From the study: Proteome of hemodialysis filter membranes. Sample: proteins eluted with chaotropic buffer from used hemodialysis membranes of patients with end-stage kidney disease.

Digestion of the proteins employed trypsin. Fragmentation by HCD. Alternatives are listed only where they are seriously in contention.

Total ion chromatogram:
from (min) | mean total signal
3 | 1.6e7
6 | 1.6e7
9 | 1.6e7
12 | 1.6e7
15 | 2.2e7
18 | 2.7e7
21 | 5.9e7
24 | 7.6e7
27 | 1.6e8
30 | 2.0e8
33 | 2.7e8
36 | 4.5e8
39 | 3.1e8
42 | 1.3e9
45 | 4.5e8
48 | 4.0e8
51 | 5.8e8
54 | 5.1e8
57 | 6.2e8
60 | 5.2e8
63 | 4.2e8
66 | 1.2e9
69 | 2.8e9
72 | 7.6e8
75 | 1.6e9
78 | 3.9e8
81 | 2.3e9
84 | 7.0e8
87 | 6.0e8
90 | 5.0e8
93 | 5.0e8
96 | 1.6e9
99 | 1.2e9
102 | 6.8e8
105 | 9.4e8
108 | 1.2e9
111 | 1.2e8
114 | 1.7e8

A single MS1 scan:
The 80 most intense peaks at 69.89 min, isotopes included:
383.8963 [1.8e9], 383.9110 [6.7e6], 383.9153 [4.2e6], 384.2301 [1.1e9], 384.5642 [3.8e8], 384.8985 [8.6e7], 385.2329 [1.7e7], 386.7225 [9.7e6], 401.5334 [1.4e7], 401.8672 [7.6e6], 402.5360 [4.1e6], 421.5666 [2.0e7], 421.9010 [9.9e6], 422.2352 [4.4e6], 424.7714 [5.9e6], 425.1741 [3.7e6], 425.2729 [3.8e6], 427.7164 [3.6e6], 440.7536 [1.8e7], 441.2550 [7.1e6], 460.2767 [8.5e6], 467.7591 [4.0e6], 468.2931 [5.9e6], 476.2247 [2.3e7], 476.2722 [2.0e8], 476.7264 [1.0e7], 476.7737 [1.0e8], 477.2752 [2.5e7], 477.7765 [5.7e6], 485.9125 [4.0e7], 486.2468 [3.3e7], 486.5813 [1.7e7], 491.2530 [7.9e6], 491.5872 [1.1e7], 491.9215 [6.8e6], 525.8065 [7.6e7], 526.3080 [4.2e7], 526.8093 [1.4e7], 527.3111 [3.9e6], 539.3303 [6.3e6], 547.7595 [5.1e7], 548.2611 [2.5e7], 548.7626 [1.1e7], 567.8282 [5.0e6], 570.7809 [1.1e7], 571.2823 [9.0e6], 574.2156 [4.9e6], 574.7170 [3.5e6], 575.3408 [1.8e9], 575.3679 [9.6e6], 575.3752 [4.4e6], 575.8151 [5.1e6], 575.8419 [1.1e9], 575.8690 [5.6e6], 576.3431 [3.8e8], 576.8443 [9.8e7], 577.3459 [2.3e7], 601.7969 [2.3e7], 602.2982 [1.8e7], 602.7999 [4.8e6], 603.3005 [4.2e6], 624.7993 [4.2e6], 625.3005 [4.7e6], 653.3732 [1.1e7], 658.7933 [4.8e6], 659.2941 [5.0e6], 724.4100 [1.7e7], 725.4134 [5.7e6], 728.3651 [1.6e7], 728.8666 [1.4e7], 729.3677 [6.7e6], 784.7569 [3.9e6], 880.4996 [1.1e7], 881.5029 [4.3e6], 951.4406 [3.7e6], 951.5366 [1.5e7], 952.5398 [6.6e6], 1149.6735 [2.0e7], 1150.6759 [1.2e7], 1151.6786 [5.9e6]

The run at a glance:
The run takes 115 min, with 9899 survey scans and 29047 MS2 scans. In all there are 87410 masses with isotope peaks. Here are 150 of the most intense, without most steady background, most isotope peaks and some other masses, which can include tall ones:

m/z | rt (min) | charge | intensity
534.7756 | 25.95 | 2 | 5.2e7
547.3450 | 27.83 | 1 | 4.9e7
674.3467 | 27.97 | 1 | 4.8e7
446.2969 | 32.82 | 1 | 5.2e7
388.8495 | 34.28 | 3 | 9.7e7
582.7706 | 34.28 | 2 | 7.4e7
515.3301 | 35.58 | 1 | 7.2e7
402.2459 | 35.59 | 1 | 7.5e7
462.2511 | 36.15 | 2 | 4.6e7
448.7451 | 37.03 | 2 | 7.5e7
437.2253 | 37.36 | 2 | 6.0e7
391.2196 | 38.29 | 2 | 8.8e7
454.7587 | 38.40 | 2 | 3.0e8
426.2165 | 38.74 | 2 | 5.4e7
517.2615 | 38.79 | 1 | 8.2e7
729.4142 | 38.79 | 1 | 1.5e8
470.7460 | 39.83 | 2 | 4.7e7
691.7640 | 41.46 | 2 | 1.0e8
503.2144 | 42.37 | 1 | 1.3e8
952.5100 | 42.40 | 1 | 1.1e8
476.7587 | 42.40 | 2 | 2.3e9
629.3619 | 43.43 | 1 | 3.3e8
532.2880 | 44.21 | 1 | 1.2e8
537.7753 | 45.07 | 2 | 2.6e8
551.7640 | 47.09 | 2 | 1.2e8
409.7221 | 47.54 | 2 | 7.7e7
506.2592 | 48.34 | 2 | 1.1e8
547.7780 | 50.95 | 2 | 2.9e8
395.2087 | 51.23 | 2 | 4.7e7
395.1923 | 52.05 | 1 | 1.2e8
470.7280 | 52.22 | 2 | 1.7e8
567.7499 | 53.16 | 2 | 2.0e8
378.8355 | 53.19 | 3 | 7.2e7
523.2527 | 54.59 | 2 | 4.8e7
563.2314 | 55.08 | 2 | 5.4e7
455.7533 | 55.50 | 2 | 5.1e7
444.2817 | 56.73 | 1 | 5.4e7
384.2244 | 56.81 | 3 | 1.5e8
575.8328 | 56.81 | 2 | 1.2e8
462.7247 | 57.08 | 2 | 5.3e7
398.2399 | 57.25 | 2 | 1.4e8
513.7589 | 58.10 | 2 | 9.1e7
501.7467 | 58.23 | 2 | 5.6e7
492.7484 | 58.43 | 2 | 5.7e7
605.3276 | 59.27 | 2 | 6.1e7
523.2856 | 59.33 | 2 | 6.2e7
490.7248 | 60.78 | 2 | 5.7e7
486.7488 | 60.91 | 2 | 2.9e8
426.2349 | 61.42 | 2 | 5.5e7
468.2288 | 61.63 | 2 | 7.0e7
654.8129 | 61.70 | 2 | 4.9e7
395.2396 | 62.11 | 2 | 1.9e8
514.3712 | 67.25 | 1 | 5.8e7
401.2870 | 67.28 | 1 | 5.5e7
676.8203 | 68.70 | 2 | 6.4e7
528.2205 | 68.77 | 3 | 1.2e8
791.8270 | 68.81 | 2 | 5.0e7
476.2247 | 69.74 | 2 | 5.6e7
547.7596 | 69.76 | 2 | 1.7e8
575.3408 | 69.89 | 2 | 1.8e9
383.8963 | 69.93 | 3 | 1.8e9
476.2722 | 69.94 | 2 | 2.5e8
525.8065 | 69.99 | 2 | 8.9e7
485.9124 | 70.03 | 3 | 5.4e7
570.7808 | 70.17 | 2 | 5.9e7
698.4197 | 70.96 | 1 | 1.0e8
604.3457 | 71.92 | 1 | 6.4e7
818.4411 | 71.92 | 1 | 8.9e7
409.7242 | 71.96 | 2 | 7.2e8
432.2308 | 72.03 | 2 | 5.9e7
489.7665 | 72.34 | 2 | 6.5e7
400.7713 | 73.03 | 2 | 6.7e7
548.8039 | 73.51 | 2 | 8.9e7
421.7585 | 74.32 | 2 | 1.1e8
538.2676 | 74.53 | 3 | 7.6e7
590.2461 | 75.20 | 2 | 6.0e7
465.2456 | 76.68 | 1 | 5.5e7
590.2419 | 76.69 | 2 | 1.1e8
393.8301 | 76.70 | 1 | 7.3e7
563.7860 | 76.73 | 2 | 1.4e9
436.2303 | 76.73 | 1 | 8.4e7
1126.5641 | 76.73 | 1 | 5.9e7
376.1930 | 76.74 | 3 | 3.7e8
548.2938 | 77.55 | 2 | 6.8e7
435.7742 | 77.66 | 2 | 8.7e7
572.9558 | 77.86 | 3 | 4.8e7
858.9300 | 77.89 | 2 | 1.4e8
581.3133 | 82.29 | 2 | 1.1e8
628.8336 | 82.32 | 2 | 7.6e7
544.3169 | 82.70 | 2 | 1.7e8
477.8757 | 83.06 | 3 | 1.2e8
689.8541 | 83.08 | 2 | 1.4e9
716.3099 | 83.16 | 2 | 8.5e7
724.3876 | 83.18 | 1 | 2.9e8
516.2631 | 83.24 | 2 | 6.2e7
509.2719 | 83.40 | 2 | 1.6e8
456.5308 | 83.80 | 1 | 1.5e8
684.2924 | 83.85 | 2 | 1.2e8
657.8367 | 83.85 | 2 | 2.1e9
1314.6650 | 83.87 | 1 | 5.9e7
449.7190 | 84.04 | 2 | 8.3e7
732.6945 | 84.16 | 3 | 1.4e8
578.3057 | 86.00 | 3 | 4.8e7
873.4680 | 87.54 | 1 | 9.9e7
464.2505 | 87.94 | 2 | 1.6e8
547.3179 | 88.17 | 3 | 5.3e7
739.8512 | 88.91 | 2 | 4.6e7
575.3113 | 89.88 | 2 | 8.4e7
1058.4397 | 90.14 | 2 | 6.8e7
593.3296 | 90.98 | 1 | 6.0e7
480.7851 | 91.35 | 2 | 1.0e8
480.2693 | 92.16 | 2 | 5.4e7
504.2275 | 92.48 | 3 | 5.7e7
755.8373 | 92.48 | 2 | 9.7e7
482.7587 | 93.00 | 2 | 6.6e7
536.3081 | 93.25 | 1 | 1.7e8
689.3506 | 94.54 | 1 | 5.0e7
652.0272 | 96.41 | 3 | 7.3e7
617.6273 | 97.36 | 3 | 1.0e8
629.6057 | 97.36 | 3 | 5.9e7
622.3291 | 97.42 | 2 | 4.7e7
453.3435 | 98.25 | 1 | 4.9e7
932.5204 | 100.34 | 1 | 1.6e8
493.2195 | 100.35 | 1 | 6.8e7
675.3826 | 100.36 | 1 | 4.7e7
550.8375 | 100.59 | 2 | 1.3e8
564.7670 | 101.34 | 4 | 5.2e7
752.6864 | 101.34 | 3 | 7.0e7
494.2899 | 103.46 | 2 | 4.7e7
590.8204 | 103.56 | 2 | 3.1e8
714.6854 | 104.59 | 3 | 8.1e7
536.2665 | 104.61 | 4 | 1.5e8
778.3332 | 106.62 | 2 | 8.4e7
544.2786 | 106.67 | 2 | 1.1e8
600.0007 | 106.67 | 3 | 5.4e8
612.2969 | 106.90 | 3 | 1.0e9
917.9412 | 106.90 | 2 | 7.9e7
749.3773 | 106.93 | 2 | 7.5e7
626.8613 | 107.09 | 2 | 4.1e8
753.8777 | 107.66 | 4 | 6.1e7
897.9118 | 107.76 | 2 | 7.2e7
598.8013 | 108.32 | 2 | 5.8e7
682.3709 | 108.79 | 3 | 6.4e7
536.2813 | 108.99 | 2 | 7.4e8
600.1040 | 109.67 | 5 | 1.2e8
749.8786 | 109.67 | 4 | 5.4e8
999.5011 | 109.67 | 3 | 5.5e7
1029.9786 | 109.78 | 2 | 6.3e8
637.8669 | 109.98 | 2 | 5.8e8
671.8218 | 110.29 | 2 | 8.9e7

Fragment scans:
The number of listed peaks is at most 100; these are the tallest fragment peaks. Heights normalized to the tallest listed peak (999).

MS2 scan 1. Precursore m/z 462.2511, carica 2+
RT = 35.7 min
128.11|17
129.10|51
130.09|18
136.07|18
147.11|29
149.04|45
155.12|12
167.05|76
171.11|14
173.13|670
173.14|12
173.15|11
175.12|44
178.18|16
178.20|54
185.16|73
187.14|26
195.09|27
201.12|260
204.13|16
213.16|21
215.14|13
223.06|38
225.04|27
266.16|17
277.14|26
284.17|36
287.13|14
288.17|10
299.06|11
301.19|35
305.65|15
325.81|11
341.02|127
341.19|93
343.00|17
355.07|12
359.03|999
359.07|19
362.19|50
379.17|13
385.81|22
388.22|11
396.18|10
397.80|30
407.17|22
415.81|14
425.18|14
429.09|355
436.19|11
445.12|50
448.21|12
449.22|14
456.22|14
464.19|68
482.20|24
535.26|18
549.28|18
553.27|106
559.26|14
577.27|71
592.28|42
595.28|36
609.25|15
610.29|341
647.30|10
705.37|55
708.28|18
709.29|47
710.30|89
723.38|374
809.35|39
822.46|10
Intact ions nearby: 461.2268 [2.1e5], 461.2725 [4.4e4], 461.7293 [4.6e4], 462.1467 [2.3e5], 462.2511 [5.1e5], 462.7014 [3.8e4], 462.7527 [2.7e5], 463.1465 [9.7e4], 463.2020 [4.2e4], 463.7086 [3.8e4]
Assignment: TVIGPDGHK
Match probability: 0.99
Source protein: Fibrinogen alpha chain (FGA, P02671)
Explained peaks:
y1: 147.11
y2: 284.17
y3: 341.19
y4: 456.22
y5: 553.27
y5^2+: 277.14
y6: 610.29
y6^2+: 305.65
y7: 723.38
y7^2+: 362.19
b2: 201.12
y1-H2O: 129.10
y1-NH3: 130.09
y2-H2O: 266.16
y5-H2O: 535.26
y6-H2O: 592.28
y7-H2O: 705.37
a2: 173.13
int IG: 171.11
int VI-CO: 185.16
int GH: 195.09
int VI: 213.16
int PDGH: 407.17

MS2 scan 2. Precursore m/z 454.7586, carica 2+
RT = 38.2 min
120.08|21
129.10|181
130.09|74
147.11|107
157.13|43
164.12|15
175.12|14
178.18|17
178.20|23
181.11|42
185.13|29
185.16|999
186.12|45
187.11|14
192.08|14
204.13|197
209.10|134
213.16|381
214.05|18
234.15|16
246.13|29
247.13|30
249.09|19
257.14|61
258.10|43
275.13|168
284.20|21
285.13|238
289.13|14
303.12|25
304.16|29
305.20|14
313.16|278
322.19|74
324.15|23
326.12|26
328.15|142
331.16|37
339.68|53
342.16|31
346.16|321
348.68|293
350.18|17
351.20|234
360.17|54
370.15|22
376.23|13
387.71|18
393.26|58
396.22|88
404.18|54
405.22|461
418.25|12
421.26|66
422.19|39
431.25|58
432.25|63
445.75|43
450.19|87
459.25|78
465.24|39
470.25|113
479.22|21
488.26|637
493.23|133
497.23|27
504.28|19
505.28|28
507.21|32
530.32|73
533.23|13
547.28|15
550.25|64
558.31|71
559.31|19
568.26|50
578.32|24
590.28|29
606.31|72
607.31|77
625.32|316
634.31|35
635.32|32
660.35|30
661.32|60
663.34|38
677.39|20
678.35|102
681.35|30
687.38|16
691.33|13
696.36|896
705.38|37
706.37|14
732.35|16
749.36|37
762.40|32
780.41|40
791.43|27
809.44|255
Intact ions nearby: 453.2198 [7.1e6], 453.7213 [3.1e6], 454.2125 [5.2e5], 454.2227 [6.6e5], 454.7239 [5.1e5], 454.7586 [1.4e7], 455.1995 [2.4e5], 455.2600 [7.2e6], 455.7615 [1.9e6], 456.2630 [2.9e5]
Assignment: AHVLHFGK
Match probability: 0.95
Source protein: Mini-chromosome maintenance complex-binding protein (MCMBP, Q9BTE3)
Explained peaks:
y1: 147.11
y2: 204.13
y3: 351.20
y4: 488.26
b2: 209.10
b4: 421.26
b5: 558.31
b6: 705.38
b7: 762.40
y1-H2O: 129.10
y1-NH3: 130.09
y2-H2O: 186.12
y2-NH3: 187.11
y4-H2O: 470.25
b6-H2O: 687.38
a2: 181.11
a4: 393.26
a5: 530.32
a6: 677.39
precursor-H2O^2+: 445.75
immonium F: 120.08

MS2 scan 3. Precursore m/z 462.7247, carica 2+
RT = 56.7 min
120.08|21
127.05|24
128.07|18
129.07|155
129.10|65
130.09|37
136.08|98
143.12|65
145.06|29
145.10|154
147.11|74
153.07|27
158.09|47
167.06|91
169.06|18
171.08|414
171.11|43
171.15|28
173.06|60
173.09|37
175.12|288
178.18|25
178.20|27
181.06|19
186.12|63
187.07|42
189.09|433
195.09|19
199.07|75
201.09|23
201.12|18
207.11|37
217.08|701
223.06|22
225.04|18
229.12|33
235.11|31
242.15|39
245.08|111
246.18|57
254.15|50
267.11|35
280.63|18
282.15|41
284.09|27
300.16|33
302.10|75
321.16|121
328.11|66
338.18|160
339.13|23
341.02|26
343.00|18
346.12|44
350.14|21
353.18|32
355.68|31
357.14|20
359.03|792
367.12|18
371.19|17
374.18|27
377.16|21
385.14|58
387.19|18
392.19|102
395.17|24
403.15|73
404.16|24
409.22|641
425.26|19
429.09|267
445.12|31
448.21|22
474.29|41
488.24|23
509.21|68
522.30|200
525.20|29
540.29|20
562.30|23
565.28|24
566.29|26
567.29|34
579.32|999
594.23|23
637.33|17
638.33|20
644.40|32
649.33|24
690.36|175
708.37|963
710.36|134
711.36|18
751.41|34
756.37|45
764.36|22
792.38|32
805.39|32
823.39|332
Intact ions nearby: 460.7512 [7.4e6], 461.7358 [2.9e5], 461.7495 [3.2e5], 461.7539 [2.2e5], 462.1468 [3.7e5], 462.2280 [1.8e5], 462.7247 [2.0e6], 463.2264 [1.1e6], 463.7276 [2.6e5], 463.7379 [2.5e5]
Assignment: TDEGIAYR
Match probability: 0.99
Source protein: Peroxiredoxin-2 (PRDX2, P32119)
Explained peaks:
y1: 175.12
y2: 338.18
y3: 409.22
y4: 522.30
y5: 579.32
y6: 708.37
y7: 823.39
b2: 217.08
b3: 346.12
b4: 403.15
y1-NH3: 158.09
y2-NH3: 321.16
y3-NH3: 392.19
y5-NH3: 562.30
y6-H2O: 690.36
y7-H2O: 805.39
b2-H2O: 199.07
b3-H2O: 328.11
b4-H2O: 385.14
a2: 189.09
int GI-CO: 143.12
int EG-H2O: 169.06
int GI: 171.11
int EG: 187.07
int AY-CO: 207.11
int AY: 235.11
int GIA: 242.15
int DE: 245.08
int EGI-H2O: 282.15
int DEG-H2O: 284.09
int EGI: 300.16
int DEG: 302.10
int EGIA: 371.19
immonium Y: 136.08

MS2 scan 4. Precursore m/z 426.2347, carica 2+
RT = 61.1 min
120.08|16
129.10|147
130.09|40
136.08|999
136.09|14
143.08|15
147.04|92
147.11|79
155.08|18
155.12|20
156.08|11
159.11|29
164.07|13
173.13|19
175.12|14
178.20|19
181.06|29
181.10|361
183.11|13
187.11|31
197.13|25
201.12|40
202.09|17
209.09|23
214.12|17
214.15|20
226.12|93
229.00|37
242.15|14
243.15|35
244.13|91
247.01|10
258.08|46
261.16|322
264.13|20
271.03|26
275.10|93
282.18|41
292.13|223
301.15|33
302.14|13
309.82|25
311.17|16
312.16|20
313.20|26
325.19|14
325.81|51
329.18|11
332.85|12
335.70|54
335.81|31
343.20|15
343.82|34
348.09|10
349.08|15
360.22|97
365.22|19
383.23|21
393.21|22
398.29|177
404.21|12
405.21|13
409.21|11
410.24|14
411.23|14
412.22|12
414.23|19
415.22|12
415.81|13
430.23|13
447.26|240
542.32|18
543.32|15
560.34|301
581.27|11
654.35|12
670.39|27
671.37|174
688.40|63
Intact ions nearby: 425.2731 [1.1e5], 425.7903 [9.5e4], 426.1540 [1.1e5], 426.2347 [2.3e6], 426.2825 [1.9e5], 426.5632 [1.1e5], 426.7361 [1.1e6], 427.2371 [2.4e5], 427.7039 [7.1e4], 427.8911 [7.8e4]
Assignment: YQISVNK
Match probability: 0.99
Source protein: Fibrinogen beta chain (FGB, P02675)
Explained peaks:
y1: 147.11
y2: 261.16
y3: 360.22
y4: 447.26
y5: 560.34
y6: 688.40
b2: 292.13
b3: 405.21
y1-H2O: 129.10
y1-NH3: 130.09
y2-H2O: 243.15
y2-NH3: 244.13
y3-NH3: 343.20
y4-NH3: 430.23
y5-H2O: 542.32
y5-NH3: 543.32
y6-H2O: 670.39
y6-NH3: 671.37
y6-H2O^2+: 335.70
b2-NH3: 275.10
a2: 264.13
int SV-CO: 159.11
int IS-CO: 173.13
int IS-H2O: 183.11
int SV: 187.11
int IS: 201.12
int VN: 214.12
int QI-CO: 214.15
int QI: 242.15
int SVN: 301.15
int QIS-H2O: 311.17
int QIS: 329.18
int ISVN: 414.23
immonium Y: 136.08

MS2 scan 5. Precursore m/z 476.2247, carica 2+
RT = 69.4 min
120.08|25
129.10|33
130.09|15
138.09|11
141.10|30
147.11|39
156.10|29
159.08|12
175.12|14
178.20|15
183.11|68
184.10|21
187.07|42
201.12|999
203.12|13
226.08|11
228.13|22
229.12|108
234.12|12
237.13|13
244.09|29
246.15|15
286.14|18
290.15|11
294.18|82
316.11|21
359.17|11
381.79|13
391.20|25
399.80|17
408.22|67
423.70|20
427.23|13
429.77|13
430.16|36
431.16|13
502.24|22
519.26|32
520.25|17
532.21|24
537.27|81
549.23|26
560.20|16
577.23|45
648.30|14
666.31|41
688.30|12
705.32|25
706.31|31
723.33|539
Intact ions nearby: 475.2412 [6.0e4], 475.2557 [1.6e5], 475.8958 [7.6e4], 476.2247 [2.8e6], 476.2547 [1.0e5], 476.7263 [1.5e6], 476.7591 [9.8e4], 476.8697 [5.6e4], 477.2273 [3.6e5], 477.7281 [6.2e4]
Assignment: DLGEENFK
Match probability: 0.99
Source protein: Albumin (ALB, P02768)
Explained peaks:
y1: 147.11
y2: 294.18
y3: 408.22
y4: 537.27
y5: 666.31
y6: 723.33
b2: 229.12
b3: 286.14
y1-H2O: 129.10
y1-NH3: 130.09
y3-NH3: 391.20
y4-H2O: 519.26
y5-H2O: 648.30
y6-H2O: 705.32
y6-NH3: 706.31
a2: 201.12
int GE-CO: 159.08
int GE: 187.07
int EN-H2O: 226.08
int EN: 244.09
int GEE: 316.11
int GEEN: 430.16
immonium F: 120.08

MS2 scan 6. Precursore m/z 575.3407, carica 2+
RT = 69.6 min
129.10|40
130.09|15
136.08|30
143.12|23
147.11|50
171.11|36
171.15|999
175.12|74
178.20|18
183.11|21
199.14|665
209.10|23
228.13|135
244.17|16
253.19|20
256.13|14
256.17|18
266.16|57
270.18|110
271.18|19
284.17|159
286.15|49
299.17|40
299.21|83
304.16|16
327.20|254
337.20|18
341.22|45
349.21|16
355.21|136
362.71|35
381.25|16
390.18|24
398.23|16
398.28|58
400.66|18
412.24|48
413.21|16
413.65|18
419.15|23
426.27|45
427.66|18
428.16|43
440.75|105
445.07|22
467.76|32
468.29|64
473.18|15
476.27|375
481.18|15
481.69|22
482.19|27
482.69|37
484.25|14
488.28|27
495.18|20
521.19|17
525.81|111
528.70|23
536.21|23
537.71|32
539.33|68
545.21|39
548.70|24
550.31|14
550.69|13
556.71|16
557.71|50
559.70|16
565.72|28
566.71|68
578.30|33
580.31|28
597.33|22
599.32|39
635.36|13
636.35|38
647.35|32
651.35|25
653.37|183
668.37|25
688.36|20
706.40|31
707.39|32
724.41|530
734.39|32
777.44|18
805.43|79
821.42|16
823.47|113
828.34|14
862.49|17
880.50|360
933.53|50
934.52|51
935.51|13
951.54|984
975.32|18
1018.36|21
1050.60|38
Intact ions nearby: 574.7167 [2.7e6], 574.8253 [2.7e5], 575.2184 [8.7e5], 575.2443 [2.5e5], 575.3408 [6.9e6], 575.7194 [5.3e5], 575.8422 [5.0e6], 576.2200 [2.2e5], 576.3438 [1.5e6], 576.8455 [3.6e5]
Assignment: VVAGVANALAHK
Match probability: 0.99
Source protein: Hemoglobin subunit beta (HBB, P68871) (or a close relative)
Explained peaks:
y1: 147.11
y2: 284.17
y3: 355.21
y4: 468.29
y5: 539.33
y6: 653.37
y7: 724.41
y7^2+: 362.71
y8: 823.47
y8^2+: 412.24
y9: 880.50
y9^2+: 440.75
y10: 951.54
y10^2+: 476.27
y11: 1050.60
y11^2+: 525.81
b2: 199.14
b3: 270.18
b4: 327.20
b5: 426.27
y1-H2O: 129.10
y1-NH3: 130.09
y2-H2O: 266.16
y3-H2O: 337.20
y6-NH3: 636.35
y7-NH3: 707.39
y10-NH3: 934.52
y10-NH3^2+: 467.76
a2: 171.15
a4: 299.21
a5: 398.28
int VA-CO: 143.12
int VA: 171.11
int AH: 209.10
int VAG: 228.13
int ALA: 256.17
int NAL: 299.17

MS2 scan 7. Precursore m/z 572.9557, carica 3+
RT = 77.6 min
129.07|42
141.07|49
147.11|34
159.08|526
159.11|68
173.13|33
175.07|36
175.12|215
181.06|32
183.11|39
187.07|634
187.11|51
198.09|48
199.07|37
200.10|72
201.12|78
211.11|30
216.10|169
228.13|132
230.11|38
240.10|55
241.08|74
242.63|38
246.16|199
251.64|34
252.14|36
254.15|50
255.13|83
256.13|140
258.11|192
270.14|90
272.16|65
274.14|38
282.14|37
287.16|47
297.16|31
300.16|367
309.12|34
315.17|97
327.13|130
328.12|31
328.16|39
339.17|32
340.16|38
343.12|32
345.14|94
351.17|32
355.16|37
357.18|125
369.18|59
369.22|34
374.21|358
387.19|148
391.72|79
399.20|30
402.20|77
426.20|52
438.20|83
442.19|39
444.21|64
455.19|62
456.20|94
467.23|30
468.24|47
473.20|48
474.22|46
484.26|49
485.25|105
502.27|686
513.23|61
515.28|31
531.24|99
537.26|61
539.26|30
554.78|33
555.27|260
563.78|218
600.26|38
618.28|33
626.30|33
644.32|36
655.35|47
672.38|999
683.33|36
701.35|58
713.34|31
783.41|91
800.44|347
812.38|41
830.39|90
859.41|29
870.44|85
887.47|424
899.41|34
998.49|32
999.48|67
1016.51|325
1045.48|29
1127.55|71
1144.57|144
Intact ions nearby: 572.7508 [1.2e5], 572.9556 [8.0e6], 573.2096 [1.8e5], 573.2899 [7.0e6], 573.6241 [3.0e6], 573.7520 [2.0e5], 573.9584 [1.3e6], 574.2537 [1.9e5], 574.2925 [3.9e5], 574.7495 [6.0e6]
Assignment: DALSSVQESQVAQQAR
Match probability: 0.99
Source protein: Apolipoprotein C-III (APOC3, P02656)
Explained peaks:
y1: 175.12
y2: 246.16
y3: 374.21
y4: 502.27
y4^2+: 251.64
y5^2+: 287.16
y6: 672.38
y7: 800.44
y8: 887.47
y9: 1016.51
b2: 187.07
b3: 300.16
b4: 387.19
b5: 474.22
b7: 701.35
b8: 830.39
b10: 1045.48
y4-H2O: 484.26
y4-NH3: 485.25
y6-NH3: 655.35
y7-NH3: 783.41
y8-NH3: 870.44
y9-NH3: 999.48
y10-NH3: 1127.55
y10-H2O^2+: 563.78
b3-H2O: 282.14
b4-H2O: 369.18
b5-H2O: 456.20
b6-H2O: 555.27
b7-H2O: 683.33
b8-H2O: 812.38
b9-H2O: 899.41
a2: 159.08
a3: 272.16
int SV-CO: 159.11
int LS-CO: 173.13
int SS: 175.07
int LS-H2O: 183.11
int SV: 187.11
int SQ-H2O: 198.09
int AQ: 200.10
int LS: 201.12
int SQ: 216.10
int VQ: 228.13
int QE-CO: 230.11
int QE-H2O: 240.10
int SSV-H2O: 256.13
int QE: 258.11
int SSV: 274.14
int SVQ-H2O: 297.16
int SVQ: 315.17
int QES-H2O: 327.13
int AQQ: 328.16
int QES: 345.14
int AQQA: 399.20
int SSVQ: 402.20
int SVQE: 444.21
int QESQ: 473.20

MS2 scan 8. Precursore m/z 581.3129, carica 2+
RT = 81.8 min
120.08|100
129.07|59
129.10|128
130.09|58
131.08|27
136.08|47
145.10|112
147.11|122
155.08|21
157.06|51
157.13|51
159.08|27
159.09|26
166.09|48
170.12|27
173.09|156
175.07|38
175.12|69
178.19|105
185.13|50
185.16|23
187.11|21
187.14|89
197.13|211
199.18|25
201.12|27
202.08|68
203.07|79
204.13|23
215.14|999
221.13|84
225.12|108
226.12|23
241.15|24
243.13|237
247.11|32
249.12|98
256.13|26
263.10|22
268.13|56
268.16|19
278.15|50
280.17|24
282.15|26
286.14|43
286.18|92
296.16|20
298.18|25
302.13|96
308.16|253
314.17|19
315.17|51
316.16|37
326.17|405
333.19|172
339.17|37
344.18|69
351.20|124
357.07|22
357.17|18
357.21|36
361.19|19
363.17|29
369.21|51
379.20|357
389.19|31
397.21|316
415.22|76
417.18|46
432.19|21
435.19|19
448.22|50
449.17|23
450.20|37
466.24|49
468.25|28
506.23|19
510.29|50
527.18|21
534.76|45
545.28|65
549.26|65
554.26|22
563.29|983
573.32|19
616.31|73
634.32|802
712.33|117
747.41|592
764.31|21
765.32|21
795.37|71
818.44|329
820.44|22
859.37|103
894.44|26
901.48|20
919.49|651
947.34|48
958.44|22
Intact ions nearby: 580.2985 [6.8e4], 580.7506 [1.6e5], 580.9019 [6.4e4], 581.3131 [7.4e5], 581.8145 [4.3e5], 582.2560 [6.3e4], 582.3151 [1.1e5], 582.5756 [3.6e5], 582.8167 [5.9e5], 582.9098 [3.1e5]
Assignment: EITALAPSTMK
Match probability: 0.99
Source protein: Actin, cytoplasmic 1 (ACTB, P60709) (or a close relative)
Explained peaks:
y1: 147.11
y2: 278.15
y3: 379.20
y4: 466.24
y5: 563.29
y5^2+: 282.15
y6: 634.32
y7: 747.41
y8: 818.44
y9: 919.49
b2: 243.13
b3: 344.18
b4: 415.22
y1-H2O: 129.10
y1-NH3: 130.09
y3-H2O: 361.19
y4-H2O: 448.22
y5-H2O: 545.28
y6-H2O: 616.31
y9-H2O: 901.48
b2-H2O: 225.12
b3-H2O: 326.17
b4-H2O: 397.21
b5-H2O: 510.29
a2: 215.14
int TA-CO: 145.10
int TA-H2O: 155.08
int AL-CO: 157.13
int TA: 173.09
int AL: 185.13
int APS: 256.13
int PST-H2O: 268.13
int PST: 286.14
int ITA: 286.18
int TALA: 357.21
int LAPS: 369.21
int PSTM: 417.18

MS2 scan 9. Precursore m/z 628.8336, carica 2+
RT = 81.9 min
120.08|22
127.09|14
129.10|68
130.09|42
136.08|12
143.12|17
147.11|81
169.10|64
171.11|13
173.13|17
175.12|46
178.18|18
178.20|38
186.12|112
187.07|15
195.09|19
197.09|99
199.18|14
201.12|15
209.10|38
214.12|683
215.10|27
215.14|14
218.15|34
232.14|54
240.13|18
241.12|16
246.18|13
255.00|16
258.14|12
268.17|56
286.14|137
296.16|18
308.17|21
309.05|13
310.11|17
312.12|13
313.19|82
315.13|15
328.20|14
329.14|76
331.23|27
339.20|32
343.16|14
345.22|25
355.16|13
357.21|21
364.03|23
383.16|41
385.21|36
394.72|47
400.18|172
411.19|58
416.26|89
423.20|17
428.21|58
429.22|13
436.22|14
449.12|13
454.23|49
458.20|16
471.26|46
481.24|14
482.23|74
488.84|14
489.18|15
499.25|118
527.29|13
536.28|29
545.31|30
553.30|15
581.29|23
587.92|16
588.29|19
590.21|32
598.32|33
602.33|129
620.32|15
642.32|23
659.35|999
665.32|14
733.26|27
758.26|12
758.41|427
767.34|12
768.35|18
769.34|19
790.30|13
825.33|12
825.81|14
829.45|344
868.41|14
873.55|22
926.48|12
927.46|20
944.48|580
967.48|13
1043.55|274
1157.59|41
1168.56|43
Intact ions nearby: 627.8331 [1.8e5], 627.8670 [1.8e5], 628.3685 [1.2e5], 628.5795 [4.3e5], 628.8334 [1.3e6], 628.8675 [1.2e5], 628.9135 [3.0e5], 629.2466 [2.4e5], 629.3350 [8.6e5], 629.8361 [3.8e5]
Assignment: VNVDAVGGEALGR
Match probability: 0.99
Source protein: Hemoglobin subunit delta (HBD, P02042) (or a close relative)
Explained peaks:
y1: 175.12
y2: 232.14
y3: 345.22
y4: 416.26
y5: 545.31
y6: 602.33
y7: 659.35
y8: 758.41
y9: 829.45
y10: 944.48
y11: 1043.55
y12: 1157.59
b2: 214.12
b3: 313.19
b4: 428.21
b5: 499.25
b6: 598.32
y3-NH3: 328.20
y5-H2O: 527.29
y7-NH3: 642.32
b2-NH3: 197.09
b3-NH3: 296.16
b4-NH3: 411.19
b5-H2O: 481.24
b5-NH3: 482.23
b6-NH3: 581.29
a2: 186.12
a5: 471.26
precursor-NH3^2+: 620.32
int AV-CO: 143.12
int AV: 171.11
int DA: 187.07
int VD: 215.10
int VDA: 286.14
int GGEA: 315.13
int NVD: 329.14
int VDAV: 385.21
int NVDA: 400.18

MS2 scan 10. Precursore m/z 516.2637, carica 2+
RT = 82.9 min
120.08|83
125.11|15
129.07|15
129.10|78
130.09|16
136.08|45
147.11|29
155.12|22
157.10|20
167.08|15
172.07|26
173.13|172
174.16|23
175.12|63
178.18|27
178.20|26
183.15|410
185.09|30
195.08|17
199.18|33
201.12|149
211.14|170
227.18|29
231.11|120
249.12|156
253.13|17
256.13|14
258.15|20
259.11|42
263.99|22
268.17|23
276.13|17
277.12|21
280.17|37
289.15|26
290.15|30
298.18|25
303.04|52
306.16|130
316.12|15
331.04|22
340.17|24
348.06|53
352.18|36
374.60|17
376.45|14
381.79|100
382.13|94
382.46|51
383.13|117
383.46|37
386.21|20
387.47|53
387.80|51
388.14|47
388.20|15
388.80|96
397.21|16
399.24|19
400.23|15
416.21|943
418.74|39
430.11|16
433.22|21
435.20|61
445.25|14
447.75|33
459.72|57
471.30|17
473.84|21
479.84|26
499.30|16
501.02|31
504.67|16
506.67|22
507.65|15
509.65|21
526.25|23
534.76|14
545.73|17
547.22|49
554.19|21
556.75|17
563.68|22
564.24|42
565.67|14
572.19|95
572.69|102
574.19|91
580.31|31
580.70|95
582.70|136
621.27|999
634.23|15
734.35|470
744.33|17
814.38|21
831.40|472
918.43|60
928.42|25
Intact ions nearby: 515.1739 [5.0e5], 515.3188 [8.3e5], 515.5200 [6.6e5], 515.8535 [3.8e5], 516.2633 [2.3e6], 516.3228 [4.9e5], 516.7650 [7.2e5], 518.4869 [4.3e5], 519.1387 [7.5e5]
Assignment: LSPLGEEMR
Match probability: 0.99
Source protein: Apolipoprotein A-I (APOA1, P02647)
Explained peaks:
y1: 175.12
y2: 306.16
y3: 435.20
y4: 564.24
y5: 621.27
y6: 734.35
y7: 831.40
y7^2+: 416.21
y8: 918.43
y8^2+: 459.72
b2: 201.12
b3: 298.18
y4-NH3: 547.22
y7-NH3: 814.38
b3-H2O: 280.17
a2: 173.13
int SP-CO: 157.10
int SP-H2O: 167.08
int PL-CO: 183.15
int SP: 185.09
int PL: 211.14
int PLG: 268.17
int GEE: 316.12
int PLGE: 397.21
int PLGEE: 526.25

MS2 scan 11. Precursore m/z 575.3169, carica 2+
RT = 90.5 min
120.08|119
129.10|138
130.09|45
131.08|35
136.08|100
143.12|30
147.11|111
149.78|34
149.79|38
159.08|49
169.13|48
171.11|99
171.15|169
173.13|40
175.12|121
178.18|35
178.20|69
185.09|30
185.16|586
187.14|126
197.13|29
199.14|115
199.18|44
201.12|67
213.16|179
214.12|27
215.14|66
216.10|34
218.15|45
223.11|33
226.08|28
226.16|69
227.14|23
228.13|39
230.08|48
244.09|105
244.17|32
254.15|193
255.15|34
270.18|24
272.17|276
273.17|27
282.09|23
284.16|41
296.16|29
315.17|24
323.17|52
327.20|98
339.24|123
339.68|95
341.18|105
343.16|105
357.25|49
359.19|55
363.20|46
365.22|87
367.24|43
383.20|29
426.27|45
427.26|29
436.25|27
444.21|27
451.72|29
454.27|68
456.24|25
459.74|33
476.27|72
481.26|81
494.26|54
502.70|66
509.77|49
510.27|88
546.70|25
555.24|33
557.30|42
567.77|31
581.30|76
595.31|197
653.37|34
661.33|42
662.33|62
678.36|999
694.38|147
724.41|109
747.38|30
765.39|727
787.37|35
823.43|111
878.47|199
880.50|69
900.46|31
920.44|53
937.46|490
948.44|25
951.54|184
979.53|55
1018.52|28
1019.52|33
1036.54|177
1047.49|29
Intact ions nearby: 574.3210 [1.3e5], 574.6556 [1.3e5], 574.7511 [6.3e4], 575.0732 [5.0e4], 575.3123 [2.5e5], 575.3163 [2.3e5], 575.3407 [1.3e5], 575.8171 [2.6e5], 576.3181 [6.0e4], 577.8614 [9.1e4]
Assignment: LGTLSPAFSTR
Match probability: 0.99
Source protein: Staphylococcal nuclease domain-containing protein 1 (SND1, Q7KZF4)
Explained peaks:
y1: 175.12
y3: 363.20
y4: 510.27
y5: 581.30
y6: 678.36
y6^2+: 339.68
y7: 765.39
y7^2+: 383.20
y8: 878.47
y9: 979.53
y10: 1036.54
b2: 171.11
y6-NH3: 661.33
y7-H2O: 747.38
y9-H2O^2+: 481.26
y10-NH3: 1019.52
y10-H2O^2+: 509.77
b3-H2O: 254.15
b4-H2O: 367.24
b5-H2O: 454.27
a2: 143.12
a3: 244.17
int GTLS: 359.19
immonium F: 120.08

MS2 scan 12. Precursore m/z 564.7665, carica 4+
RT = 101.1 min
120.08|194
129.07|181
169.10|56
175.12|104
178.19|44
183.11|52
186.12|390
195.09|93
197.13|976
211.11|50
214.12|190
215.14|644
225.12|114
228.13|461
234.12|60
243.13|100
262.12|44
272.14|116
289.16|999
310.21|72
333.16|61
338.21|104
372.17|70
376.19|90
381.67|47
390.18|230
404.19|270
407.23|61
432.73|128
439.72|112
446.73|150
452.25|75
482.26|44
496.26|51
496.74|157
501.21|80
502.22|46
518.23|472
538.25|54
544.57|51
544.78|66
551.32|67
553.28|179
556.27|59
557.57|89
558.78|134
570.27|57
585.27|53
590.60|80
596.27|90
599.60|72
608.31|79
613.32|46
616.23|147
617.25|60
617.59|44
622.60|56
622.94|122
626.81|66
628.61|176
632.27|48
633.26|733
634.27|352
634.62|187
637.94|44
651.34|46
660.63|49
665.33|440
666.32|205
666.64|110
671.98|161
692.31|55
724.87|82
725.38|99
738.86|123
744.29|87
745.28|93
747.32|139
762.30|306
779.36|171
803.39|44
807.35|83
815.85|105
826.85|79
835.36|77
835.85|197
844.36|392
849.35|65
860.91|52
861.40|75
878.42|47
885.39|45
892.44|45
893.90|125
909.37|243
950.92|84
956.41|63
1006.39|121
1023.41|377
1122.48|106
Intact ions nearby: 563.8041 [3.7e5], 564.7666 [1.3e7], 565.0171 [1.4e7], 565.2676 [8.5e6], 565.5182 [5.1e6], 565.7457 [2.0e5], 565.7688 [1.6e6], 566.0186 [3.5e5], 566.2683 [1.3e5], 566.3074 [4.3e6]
Assignment: EIINVGHSFHVNFEDNDNR
Match probability: 0.99
Source protein: Carbonic anhydrase 1 (CA1, P00915)
Explained peaks:
y1: 175.12
y2: 289.16
y3: 404.19
y4: 518.23
y5: 633.26
y6: 762.30
y7: 909.37
y8: 1023.41
y9: 1122.48
y12^2+: 747.32
y13^2+: 815.85
y14^2+: 844.36
y15^2+: 893.90
y15^3+: 596.27
y16^2+: 950.92
y17^3+: 671.98
b2: 243.13
y2-NH3: 272.14
y4-NH3: 501.21
y5-NH3: 616.23
y6-H2O: 744.29
y8-NH3: 1006.39
y13-NH3^2+: 807.35
y14-H2O^2+: 835.36
y14-NH3^2+: 835.85
y15-NH3^2+: 885.39
b2-H2O: 225.12
b3-H2O: 338.21
b4-H2O: 452.25
b5-H2O: 551.32
b10-H2O^2+: 558.78
b11-H2O^2+: 608.31
b12-H2O^2+: 665.33
b14-H2O^2+: 803.39
b15-H2O^2+: 860.91
b15-NH3^2+: 861.40
a2: 215.14
int NV-CO: 186.12
int GH: 195.09
int NV: 214.12
int IN: 228.13
int NF-CO: 234.12
int NF: 262.12
int HSF: 372.17
immonium F: 120.08

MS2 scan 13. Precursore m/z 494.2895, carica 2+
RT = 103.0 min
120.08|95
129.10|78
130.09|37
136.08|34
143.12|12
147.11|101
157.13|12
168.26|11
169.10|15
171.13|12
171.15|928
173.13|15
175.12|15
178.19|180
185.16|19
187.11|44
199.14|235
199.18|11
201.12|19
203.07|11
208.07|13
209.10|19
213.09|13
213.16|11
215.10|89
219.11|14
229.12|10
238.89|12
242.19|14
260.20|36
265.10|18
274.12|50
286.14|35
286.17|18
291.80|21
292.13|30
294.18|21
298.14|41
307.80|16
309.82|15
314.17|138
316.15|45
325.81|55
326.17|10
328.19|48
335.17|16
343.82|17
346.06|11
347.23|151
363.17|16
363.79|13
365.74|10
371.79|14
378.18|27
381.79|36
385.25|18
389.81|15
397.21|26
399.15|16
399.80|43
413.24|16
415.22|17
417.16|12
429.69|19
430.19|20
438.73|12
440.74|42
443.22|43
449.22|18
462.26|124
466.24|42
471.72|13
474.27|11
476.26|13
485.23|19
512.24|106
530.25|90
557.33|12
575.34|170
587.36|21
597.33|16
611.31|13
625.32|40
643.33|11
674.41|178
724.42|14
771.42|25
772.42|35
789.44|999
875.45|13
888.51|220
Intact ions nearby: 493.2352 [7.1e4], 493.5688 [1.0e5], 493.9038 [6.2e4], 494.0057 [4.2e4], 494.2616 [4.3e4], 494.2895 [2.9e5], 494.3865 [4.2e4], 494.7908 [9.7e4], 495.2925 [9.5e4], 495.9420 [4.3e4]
Assignment: VVDVLDSIK
Match probability: 0.99
Source protein: Carbonic anhydrase 2 (CA2, P00918)
Explained peaks:
y1: 147.11
y2: 260.20
y3: 347.23
y4: 462.26
y5: 575.34
y6: 674.41
y7: 789.44
y8: 888.51
b2: 199.14
b3: 314.17
b4: 413.24
y1-H2O: 129.10
y1-NH3: 130.09
y2-H2O: 242.19
y5-H2O: 557.33
y7-H2O: 771.42
a2: 171.15
a3: 286.17
a4: 385.25
int SI-CO: 173.13
int VL-CO: 185.16
int VD-CO: 187.11
int SI: 201.12
int DS: 203.07
int VL: 213.16
int VD: 215.10
int LD: 229.12
int LDS-H2O: 298.14
int LDS: 316.15
int DVL: 328.19
int VLDS: 415.22
int DVLD: 443.22

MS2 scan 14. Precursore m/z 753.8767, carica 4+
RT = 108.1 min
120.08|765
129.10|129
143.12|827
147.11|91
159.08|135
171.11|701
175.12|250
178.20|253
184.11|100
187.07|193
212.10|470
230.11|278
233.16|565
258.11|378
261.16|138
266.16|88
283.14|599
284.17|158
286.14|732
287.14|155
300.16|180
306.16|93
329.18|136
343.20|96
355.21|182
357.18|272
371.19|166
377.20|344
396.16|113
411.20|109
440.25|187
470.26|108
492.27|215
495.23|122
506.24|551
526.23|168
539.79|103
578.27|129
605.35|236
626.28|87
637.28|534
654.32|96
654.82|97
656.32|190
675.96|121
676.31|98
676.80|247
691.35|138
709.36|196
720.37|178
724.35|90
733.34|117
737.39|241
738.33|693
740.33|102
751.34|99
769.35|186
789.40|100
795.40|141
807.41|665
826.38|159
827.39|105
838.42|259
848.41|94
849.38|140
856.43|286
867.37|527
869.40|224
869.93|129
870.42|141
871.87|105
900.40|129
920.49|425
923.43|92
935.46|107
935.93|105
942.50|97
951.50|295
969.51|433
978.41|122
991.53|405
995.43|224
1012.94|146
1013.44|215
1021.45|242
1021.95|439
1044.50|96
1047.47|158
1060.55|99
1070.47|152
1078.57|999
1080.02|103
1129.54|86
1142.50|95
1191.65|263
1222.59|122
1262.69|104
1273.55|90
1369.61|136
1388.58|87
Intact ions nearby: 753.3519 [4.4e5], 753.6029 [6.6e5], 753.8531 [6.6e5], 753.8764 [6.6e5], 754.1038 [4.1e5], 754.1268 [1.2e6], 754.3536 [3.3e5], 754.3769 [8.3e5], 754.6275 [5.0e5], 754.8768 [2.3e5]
Assignment: VADALTNAVAHVDDM(ox)PNALSALSDLHAHK
Match probability: 0.99
Source protein: Hemoglobin subunit alpha (HBA1, P69905) (or a close relative)
Explained peaks:
y1: 147.11
y2: 284.17
y3: 355.21
y4: 492.27
y5: 605.35
y7: 807.41
y8: 920.49
y9: 991.53
y10: 1078.57
y10^2+: 539.79
y11: 1191.65
y12: 1262.69
y14^2+: 737.39
y24^3+: 848.41
b2: 171.11
b3: 286.14
b4: 357.18
b5: 470.26
y1-H2O: 129.10
y2-H2O: 266.16
y7-H2O: 789.40
y10-H2O: 1060.55
a2: 143.12
a4: 329.18
int ADA: 258.11
int PNA: 283.14
int DAL: 300.16
int ALSA: 343.20
int ADAL: 371.19

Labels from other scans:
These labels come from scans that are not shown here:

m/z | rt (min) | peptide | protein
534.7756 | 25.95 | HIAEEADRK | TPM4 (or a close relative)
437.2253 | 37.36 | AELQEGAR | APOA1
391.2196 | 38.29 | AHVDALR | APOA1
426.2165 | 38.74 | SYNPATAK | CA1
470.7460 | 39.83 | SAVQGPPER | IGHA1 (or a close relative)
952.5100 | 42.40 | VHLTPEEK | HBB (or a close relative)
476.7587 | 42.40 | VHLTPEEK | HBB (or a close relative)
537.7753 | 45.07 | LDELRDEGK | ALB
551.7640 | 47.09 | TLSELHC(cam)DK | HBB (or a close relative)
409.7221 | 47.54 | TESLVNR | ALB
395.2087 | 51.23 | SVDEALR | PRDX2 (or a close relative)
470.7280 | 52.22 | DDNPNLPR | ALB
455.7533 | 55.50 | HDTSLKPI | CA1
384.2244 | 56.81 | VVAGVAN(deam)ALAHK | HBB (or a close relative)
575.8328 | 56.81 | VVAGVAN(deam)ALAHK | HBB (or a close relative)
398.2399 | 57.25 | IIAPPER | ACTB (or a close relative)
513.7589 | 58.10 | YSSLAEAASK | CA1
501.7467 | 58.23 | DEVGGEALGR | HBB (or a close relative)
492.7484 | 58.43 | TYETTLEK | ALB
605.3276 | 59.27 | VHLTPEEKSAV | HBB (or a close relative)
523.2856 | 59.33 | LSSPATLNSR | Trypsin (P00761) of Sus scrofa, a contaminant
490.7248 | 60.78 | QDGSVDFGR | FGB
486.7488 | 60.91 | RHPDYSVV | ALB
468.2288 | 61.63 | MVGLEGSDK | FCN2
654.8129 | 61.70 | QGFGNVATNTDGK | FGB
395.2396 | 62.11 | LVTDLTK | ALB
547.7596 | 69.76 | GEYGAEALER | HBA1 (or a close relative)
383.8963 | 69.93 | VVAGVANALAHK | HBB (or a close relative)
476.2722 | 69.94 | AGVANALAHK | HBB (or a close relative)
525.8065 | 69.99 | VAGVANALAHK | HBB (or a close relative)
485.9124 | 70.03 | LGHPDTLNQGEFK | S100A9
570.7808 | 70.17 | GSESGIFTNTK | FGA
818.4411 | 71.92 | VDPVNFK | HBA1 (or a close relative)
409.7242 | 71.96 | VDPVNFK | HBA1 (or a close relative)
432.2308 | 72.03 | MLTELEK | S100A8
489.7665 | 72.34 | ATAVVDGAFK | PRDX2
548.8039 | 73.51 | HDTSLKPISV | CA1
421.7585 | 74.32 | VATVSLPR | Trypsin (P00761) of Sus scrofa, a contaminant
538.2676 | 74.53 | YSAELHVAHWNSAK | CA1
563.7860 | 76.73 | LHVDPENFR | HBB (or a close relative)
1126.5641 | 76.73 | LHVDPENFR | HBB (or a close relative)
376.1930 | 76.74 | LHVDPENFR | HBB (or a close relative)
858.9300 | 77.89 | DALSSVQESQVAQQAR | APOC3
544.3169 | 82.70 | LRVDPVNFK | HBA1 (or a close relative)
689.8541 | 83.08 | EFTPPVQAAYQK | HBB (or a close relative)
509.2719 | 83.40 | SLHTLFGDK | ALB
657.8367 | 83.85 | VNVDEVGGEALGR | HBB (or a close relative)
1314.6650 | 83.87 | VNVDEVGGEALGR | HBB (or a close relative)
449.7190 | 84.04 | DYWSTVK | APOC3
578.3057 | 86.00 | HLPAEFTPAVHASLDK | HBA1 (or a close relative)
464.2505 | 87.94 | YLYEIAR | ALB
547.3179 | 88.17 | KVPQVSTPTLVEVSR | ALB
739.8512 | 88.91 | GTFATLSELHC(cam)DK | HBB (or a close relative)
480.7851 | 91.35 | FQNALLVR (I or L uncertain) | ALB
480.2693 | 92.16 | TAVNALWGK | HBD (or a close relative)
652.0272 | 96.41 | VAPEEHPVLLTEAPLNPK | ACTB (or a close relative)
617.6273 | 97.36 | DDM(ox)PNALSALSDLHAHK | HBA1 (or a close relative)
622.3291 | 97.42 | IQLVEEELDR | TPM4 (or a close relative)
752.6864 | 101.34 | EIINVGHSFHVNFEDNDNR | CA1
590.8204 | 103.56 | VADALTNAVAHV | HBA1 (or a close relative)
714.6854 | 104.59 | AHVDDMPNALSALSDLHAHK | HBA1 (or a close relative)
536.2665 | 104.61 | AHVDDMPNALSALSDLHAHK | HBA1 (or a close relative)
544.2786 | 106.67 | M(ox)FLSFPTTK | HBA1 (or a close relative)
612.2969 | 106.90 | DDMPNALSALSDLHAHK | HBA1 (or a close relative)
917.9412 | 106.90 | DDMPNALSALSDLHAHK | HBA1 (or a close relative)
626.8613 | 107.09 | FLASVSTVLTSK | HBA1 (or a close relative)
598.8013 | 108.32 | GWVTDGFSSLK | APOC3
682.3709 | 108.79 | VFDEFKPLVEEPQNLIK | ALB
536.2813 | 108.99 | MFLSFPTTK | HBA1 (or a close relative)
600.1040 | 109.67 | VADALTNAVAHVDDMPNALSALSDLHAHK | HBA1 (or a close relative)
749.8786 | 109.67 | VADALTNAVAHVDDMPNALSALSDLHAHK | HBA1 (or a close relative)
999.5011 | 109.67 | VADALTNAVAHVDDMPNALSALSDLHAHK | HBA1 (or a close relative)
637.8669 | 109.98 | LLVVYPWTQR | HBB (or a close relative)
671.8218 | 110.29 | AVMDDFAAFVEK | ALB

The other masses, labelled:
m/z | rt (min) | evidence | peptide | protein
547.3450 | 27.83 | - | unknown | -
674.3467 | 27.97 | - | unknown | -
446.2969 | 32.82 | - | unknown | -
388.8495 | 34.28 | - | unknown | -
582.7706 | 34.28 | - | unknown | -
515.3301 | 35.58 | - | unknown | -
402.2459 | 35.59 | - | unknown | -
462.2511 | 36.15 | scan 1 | TVIGPDGHK | FGA
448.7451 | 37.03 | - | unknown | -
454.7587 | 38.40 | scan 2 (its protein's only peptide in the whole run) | AHVLHFGK | MCMBP (rests on one peptide)
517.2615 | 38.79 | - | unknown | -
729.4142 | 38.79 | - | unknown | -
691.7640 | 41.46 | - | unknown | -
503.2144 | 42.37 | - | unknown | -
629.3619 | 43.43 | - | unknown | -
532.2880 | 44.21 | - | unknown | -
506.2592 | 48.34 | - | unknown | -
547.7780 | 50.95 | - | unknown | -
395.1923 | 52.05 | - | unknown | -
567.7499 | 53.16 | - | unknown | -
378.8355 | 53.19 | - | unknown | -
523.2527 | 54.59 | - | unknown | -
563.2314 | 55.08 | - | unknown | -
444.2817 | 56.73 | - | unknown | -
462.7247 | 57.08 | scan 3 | TDEGIAYR | PRDX2
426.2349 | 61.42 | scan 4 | YQISVNK | FGB
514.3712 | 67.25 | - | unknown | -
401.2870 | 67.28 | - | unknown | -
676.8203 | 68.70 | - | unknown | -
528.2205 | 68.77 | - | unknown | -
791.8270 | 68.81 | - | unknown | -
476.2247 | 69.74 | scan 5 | DLGEENFK | ALB
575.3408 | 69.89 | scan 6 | VVAGVANALAHK | HBB (or a close relative)
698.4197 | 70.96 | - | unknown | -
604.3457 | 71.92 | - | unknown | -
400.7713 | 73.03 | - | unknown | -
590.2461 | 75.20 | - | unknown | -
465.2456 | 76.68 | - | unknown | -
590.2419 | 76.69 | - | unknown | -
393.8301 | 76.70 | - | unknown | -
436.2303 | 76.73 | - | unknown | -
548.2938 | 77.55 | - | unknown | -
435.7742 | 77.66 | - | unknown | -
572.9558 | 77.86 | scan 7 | DALSSVQESQVAQQAR | APOC3
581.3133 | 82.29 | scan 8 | EITALAPSTMK | ACTB (or a close relative)
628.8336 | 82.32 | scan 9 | VNVDAVGGEALGR | HBD (or a close relative)
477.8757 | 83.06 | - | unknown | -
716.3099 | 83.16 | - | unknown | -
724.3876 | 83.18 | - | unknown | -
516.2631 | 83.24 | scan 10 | LSPLGEEMR | APOA1
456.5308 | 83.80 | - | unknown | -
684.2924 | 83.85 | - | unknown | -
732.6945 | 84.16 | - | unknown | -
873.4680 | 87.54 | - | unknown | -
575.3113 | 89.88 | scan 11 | LGTLSPAFSTR | SND1
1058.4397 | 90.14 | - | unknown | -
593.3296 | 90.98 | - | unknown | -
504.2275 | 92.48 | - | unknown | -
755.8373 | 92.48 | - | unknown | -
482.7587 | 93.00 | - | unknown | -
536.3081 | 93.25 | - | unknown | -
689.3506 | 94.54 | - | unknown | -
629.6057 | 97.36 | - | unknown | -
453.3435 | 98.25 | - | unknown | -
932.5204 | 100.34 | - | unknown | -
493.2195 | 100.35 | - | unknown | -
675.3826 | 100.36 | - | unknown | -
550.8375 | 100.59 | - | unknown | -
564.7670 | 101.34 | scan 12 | EIINVGHSFHVNFEDNDNR | CA1
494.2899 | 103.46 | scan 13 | VVDVLDSIK | CA2
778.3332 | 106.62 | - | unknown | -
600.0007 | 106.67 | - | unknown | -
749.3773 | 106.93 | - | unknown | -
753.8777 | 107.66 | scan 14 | VADALTNAVAHVDDM(ox)PNALSALSDLHAHK | HBA1 (or a close relative)
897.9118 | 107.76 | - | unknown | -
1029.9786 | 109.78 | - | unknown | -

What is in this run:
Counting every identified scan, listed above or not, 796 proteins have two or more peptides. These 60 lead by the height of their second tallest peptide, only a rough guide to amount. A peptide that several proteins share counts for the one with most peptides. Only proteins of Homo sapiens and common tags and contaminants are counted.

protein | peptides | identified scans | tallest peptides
Hemoglobin subunit beta (HBB, P68871) | 64 | 249 | 2.3e9 2.1e9 1.8e9
Hemoglobin subunit alpha (HBA1, P69905) | 79 | 245 | 1.1e9 1.0e9 7.4e8
Albumin (ALB, P02768) | 94 | 159 | 3.0e8 2.9e8 2.6e8
Actin, cytoplasmic 1 (ACTB, P60709) (or a close relative) | 63 | 115 | 1.4e8 1.3e8 1.1e8
Trypsin (P00761, Sus scrofa), a common contaminant | 10 | 29 | 1.1e8 9.7e7 6.2e7
Carbonic anhydrase 1 (CA1, P00915) | 50 | 119 | 2.0e8 9.1e7 8.9e7
Apolipoprotein C-III (APOC3, P02656) | 13 | 38 | 1.4e8 8.3e7 5.8e7
Apolipoprotein A-I (APOA1, P02647) | 32 | 55 | 8.8e7 6.2e7 6.0e7
Fibrinogen beta chain (FGB, P02675) | 39 | 70 | 5.7e7 5.5e7 4.9e7
Hemoglobin subunit delta (HBD, P02042) | 9 | 20 | 7.6e7 5.4e7 4.5e7
Peroxiredoxin-2 (PRDX2, P32119) | 18 | 25 | 6.5e7 5.3e7 4.7e7
Tropomyosin alpha-4 chain (TPM4, P67936) | 32 | 39 | 5.2e7 4.7e7 4.0e7
Fibrinogen alpha chain (FGA, P02671) | 72 | 141 | 5.9e7 4.6e7 4.5e7
Immunoglobulin heavy constant alpha 1 (IGHA1, P01876) | 16 | 22 | 4.7e7 4.4e7 1.6e7
Ficolin-2 (FCN2, Q15485) | 31 | 43 | 7.0e7 4.1e7 3.2e7
Complement C3 (C3, P01024) | 151 | 262 | 3.6e7 3.5e7 3.5e7
Clusterin (CLU, P10909) | 29 | 47 | 4.3e7 3.5e7 3.2e7
Fibrinogen gamma chain (FGG, P02679) | 48 | 87 | 3.9e7 3.4e7 3.1e7
Myosin light polypeptide 6 (MYL6, P60660) | 12 | 16 | 4.2e7 3.4e7 1.9e7
Myosin-9 (MYH9, P35579) | 152 | 243 | 3.7e7 3.3e7 2.8e7
Protein S100-A8 (S100A8, P05109) | 10 | 18 | 5.9e7 2.9e7 2.9e7
Protein S100-A9 (S100A9, P06702) | 14 | 23 | 5.4e7 2.8e7 2.7e7
Filamin-A (FLNA, P21333) | 115 | 153 | 2.6e7 2.5e7 1.8e7
Immunoglobulin gamma-1 heavy chain (P0DOX5) | 26 | 44 | 3.3e7 2.4e7 1.5e7
Carbonic anhydrase 2 (CA2, P00918) | 22 | 33 | 4.7e7 2.2e7 1.9e7
Band 3 anion transport protein (SLC4A1, P02730) | 44 | 63 | 2.9e7 2.0e7 1.5e7
Alpha-1-antitrypsin (SERPINA1, P01009) | 29 | 45 | 2.7e7 2.0e7 1.8e7
Vimentin (VIM, P08670) | 35 | 53 | 2.0e7 1.9e7 1.9e7
Haptoglobin (HP, P00738) | 26 | 37 | 2.0e7 1.9e7 1.2e7
Mannan-binding lectin serine protease 1 (MASP1, P48740) | 36 | 50 | 2.8e7 1.5e7 1.3e7
Integrin alpha-IIb (ITGA2B, P08514) | 41 | 47 | 1.8e7 1.5e7 1.2e7
Immunoglobulin kappa light chain (P0DOX7) (or a close relative) | 15 | 25 | 2.6e7 1.5e7 9.1e6
Apolipoprotein C-II (APOC2, P02655) | 6 | 10 | 2.4e7 1.5e7 7.8e6
Alpha-actinin-1 (ACTN1, P12814) | 57 | 85 | 2.1e7 1.4e7 1.1e7
Isoform 2 of Tropomyosin alpha-3 chain (TPM3, P06753-2) | 22 | 30 | 2.2e7 1.4e7 1.4e7
Alpha-2-HS-glycoprotein (AHSG, P02765) | 6 | 13 | 3.5e7 1.4e7 5.4e6
Alpha-1-acid glycoprotein 1 (ORM1, P02763) | 8 | 13 | 2.3e7 1.3e7 1.0e7
Neutrophil elastase (ELANE, P08246) | 9 | 10 | 3.2e7 1.3e7 1.4e6
Spectrin alpha chain, erythrocytic 1 (SPTA1, P02549) | 132 | 186 | 1.3e7 1.2e7 1.1e7
Catalase (CAT, P04040) | 35 | 57 | 2.3e7 1.2e7 1.0e7
Apolipoprotein E (APOE, P02649) | 29 | 37 | 1.4e7 1.2e7 9.0e6
Ras-related protein Rap-1b (RAP1B, P61224) (or a close relative) | 15 | 19 | 1.6e7 1.2e7 5.2e6
Spectrin beta chain, erythrocytic (SPTB, P11277) | 133 | 193 | 1.2e7 1.1e7 1.1e7
Alpha-2-macroglobulin (A2M, P01023) | 71 | 105 | 1.6e7 1.1e7 1.0e7
Complement C4-B (C4B, P0C0L5) | 68 | 90 | 2.2e7 1.1e7 1.0e7
Immunoglobulin heavy constant mu (IGHM, P01871) | 22 | 38 | 1.2e7 1.1e7 8.7e6
Integrin beta-3 (ITGB3, P05106) | 26 | 34 | 1.4e7 1.1e7 1.1e7
Calmodulin-1 (CALM1, P0DP23) | 12 | 23 | 1.3e7 1.1e7 4.9e6
14-3-3 protein zeta/delta (YWHAZ, P63104) | 16 | 22 | 1.2e7 1.1e7 8.9e6
Alpha-1-antichymotrypsin (SERPINA3, P01011) | 17 | 19 | 1.2e7 1.1e7 5.4e6
Talin-1 (TLN1, Q9Y490) | 110 | 133 | 1.2e7 1.0e7 9.1e6
Fibronectin (FN1, P02751) | 60 | 78 | 1.0e7 1.0e7 1.0e7
Apolipoprotein A-IV (APOA4, P06727) | 38 | 54 | 1.1e7 1.0e7 1.0e7
Serum amyloid A-1 protein (SAA1, P0DJI8) | 9 | 18 | 1.2e7 9.7e6 4.4e6
Myosin regulatory light polypeptide 9 (MYL9, P24844) | 13 | 22 | 1.3e7 9.5e6 7.5e6
14-3-3 protein epsilon (YWHAE, P62258) | 17 | 24 | 2.3e7 9.4e6 5.5e6
Thrombospondin-1 (THBS1, P07996) | 40 | 50 | 1.1e7 9.3e6 8.7e6
Alpha-synuclein (SNCA, P37840) | 8 | 13 | 1.3e7 9.3e6 9.2e6
Gelsolin (GSN, P06396) | 23 | 27 | 1.7e7 9.2e6 6.7e6
Vinculin (VCL, P18206) | 60 | 75 | 9.7e6 8.8e6 8.7e6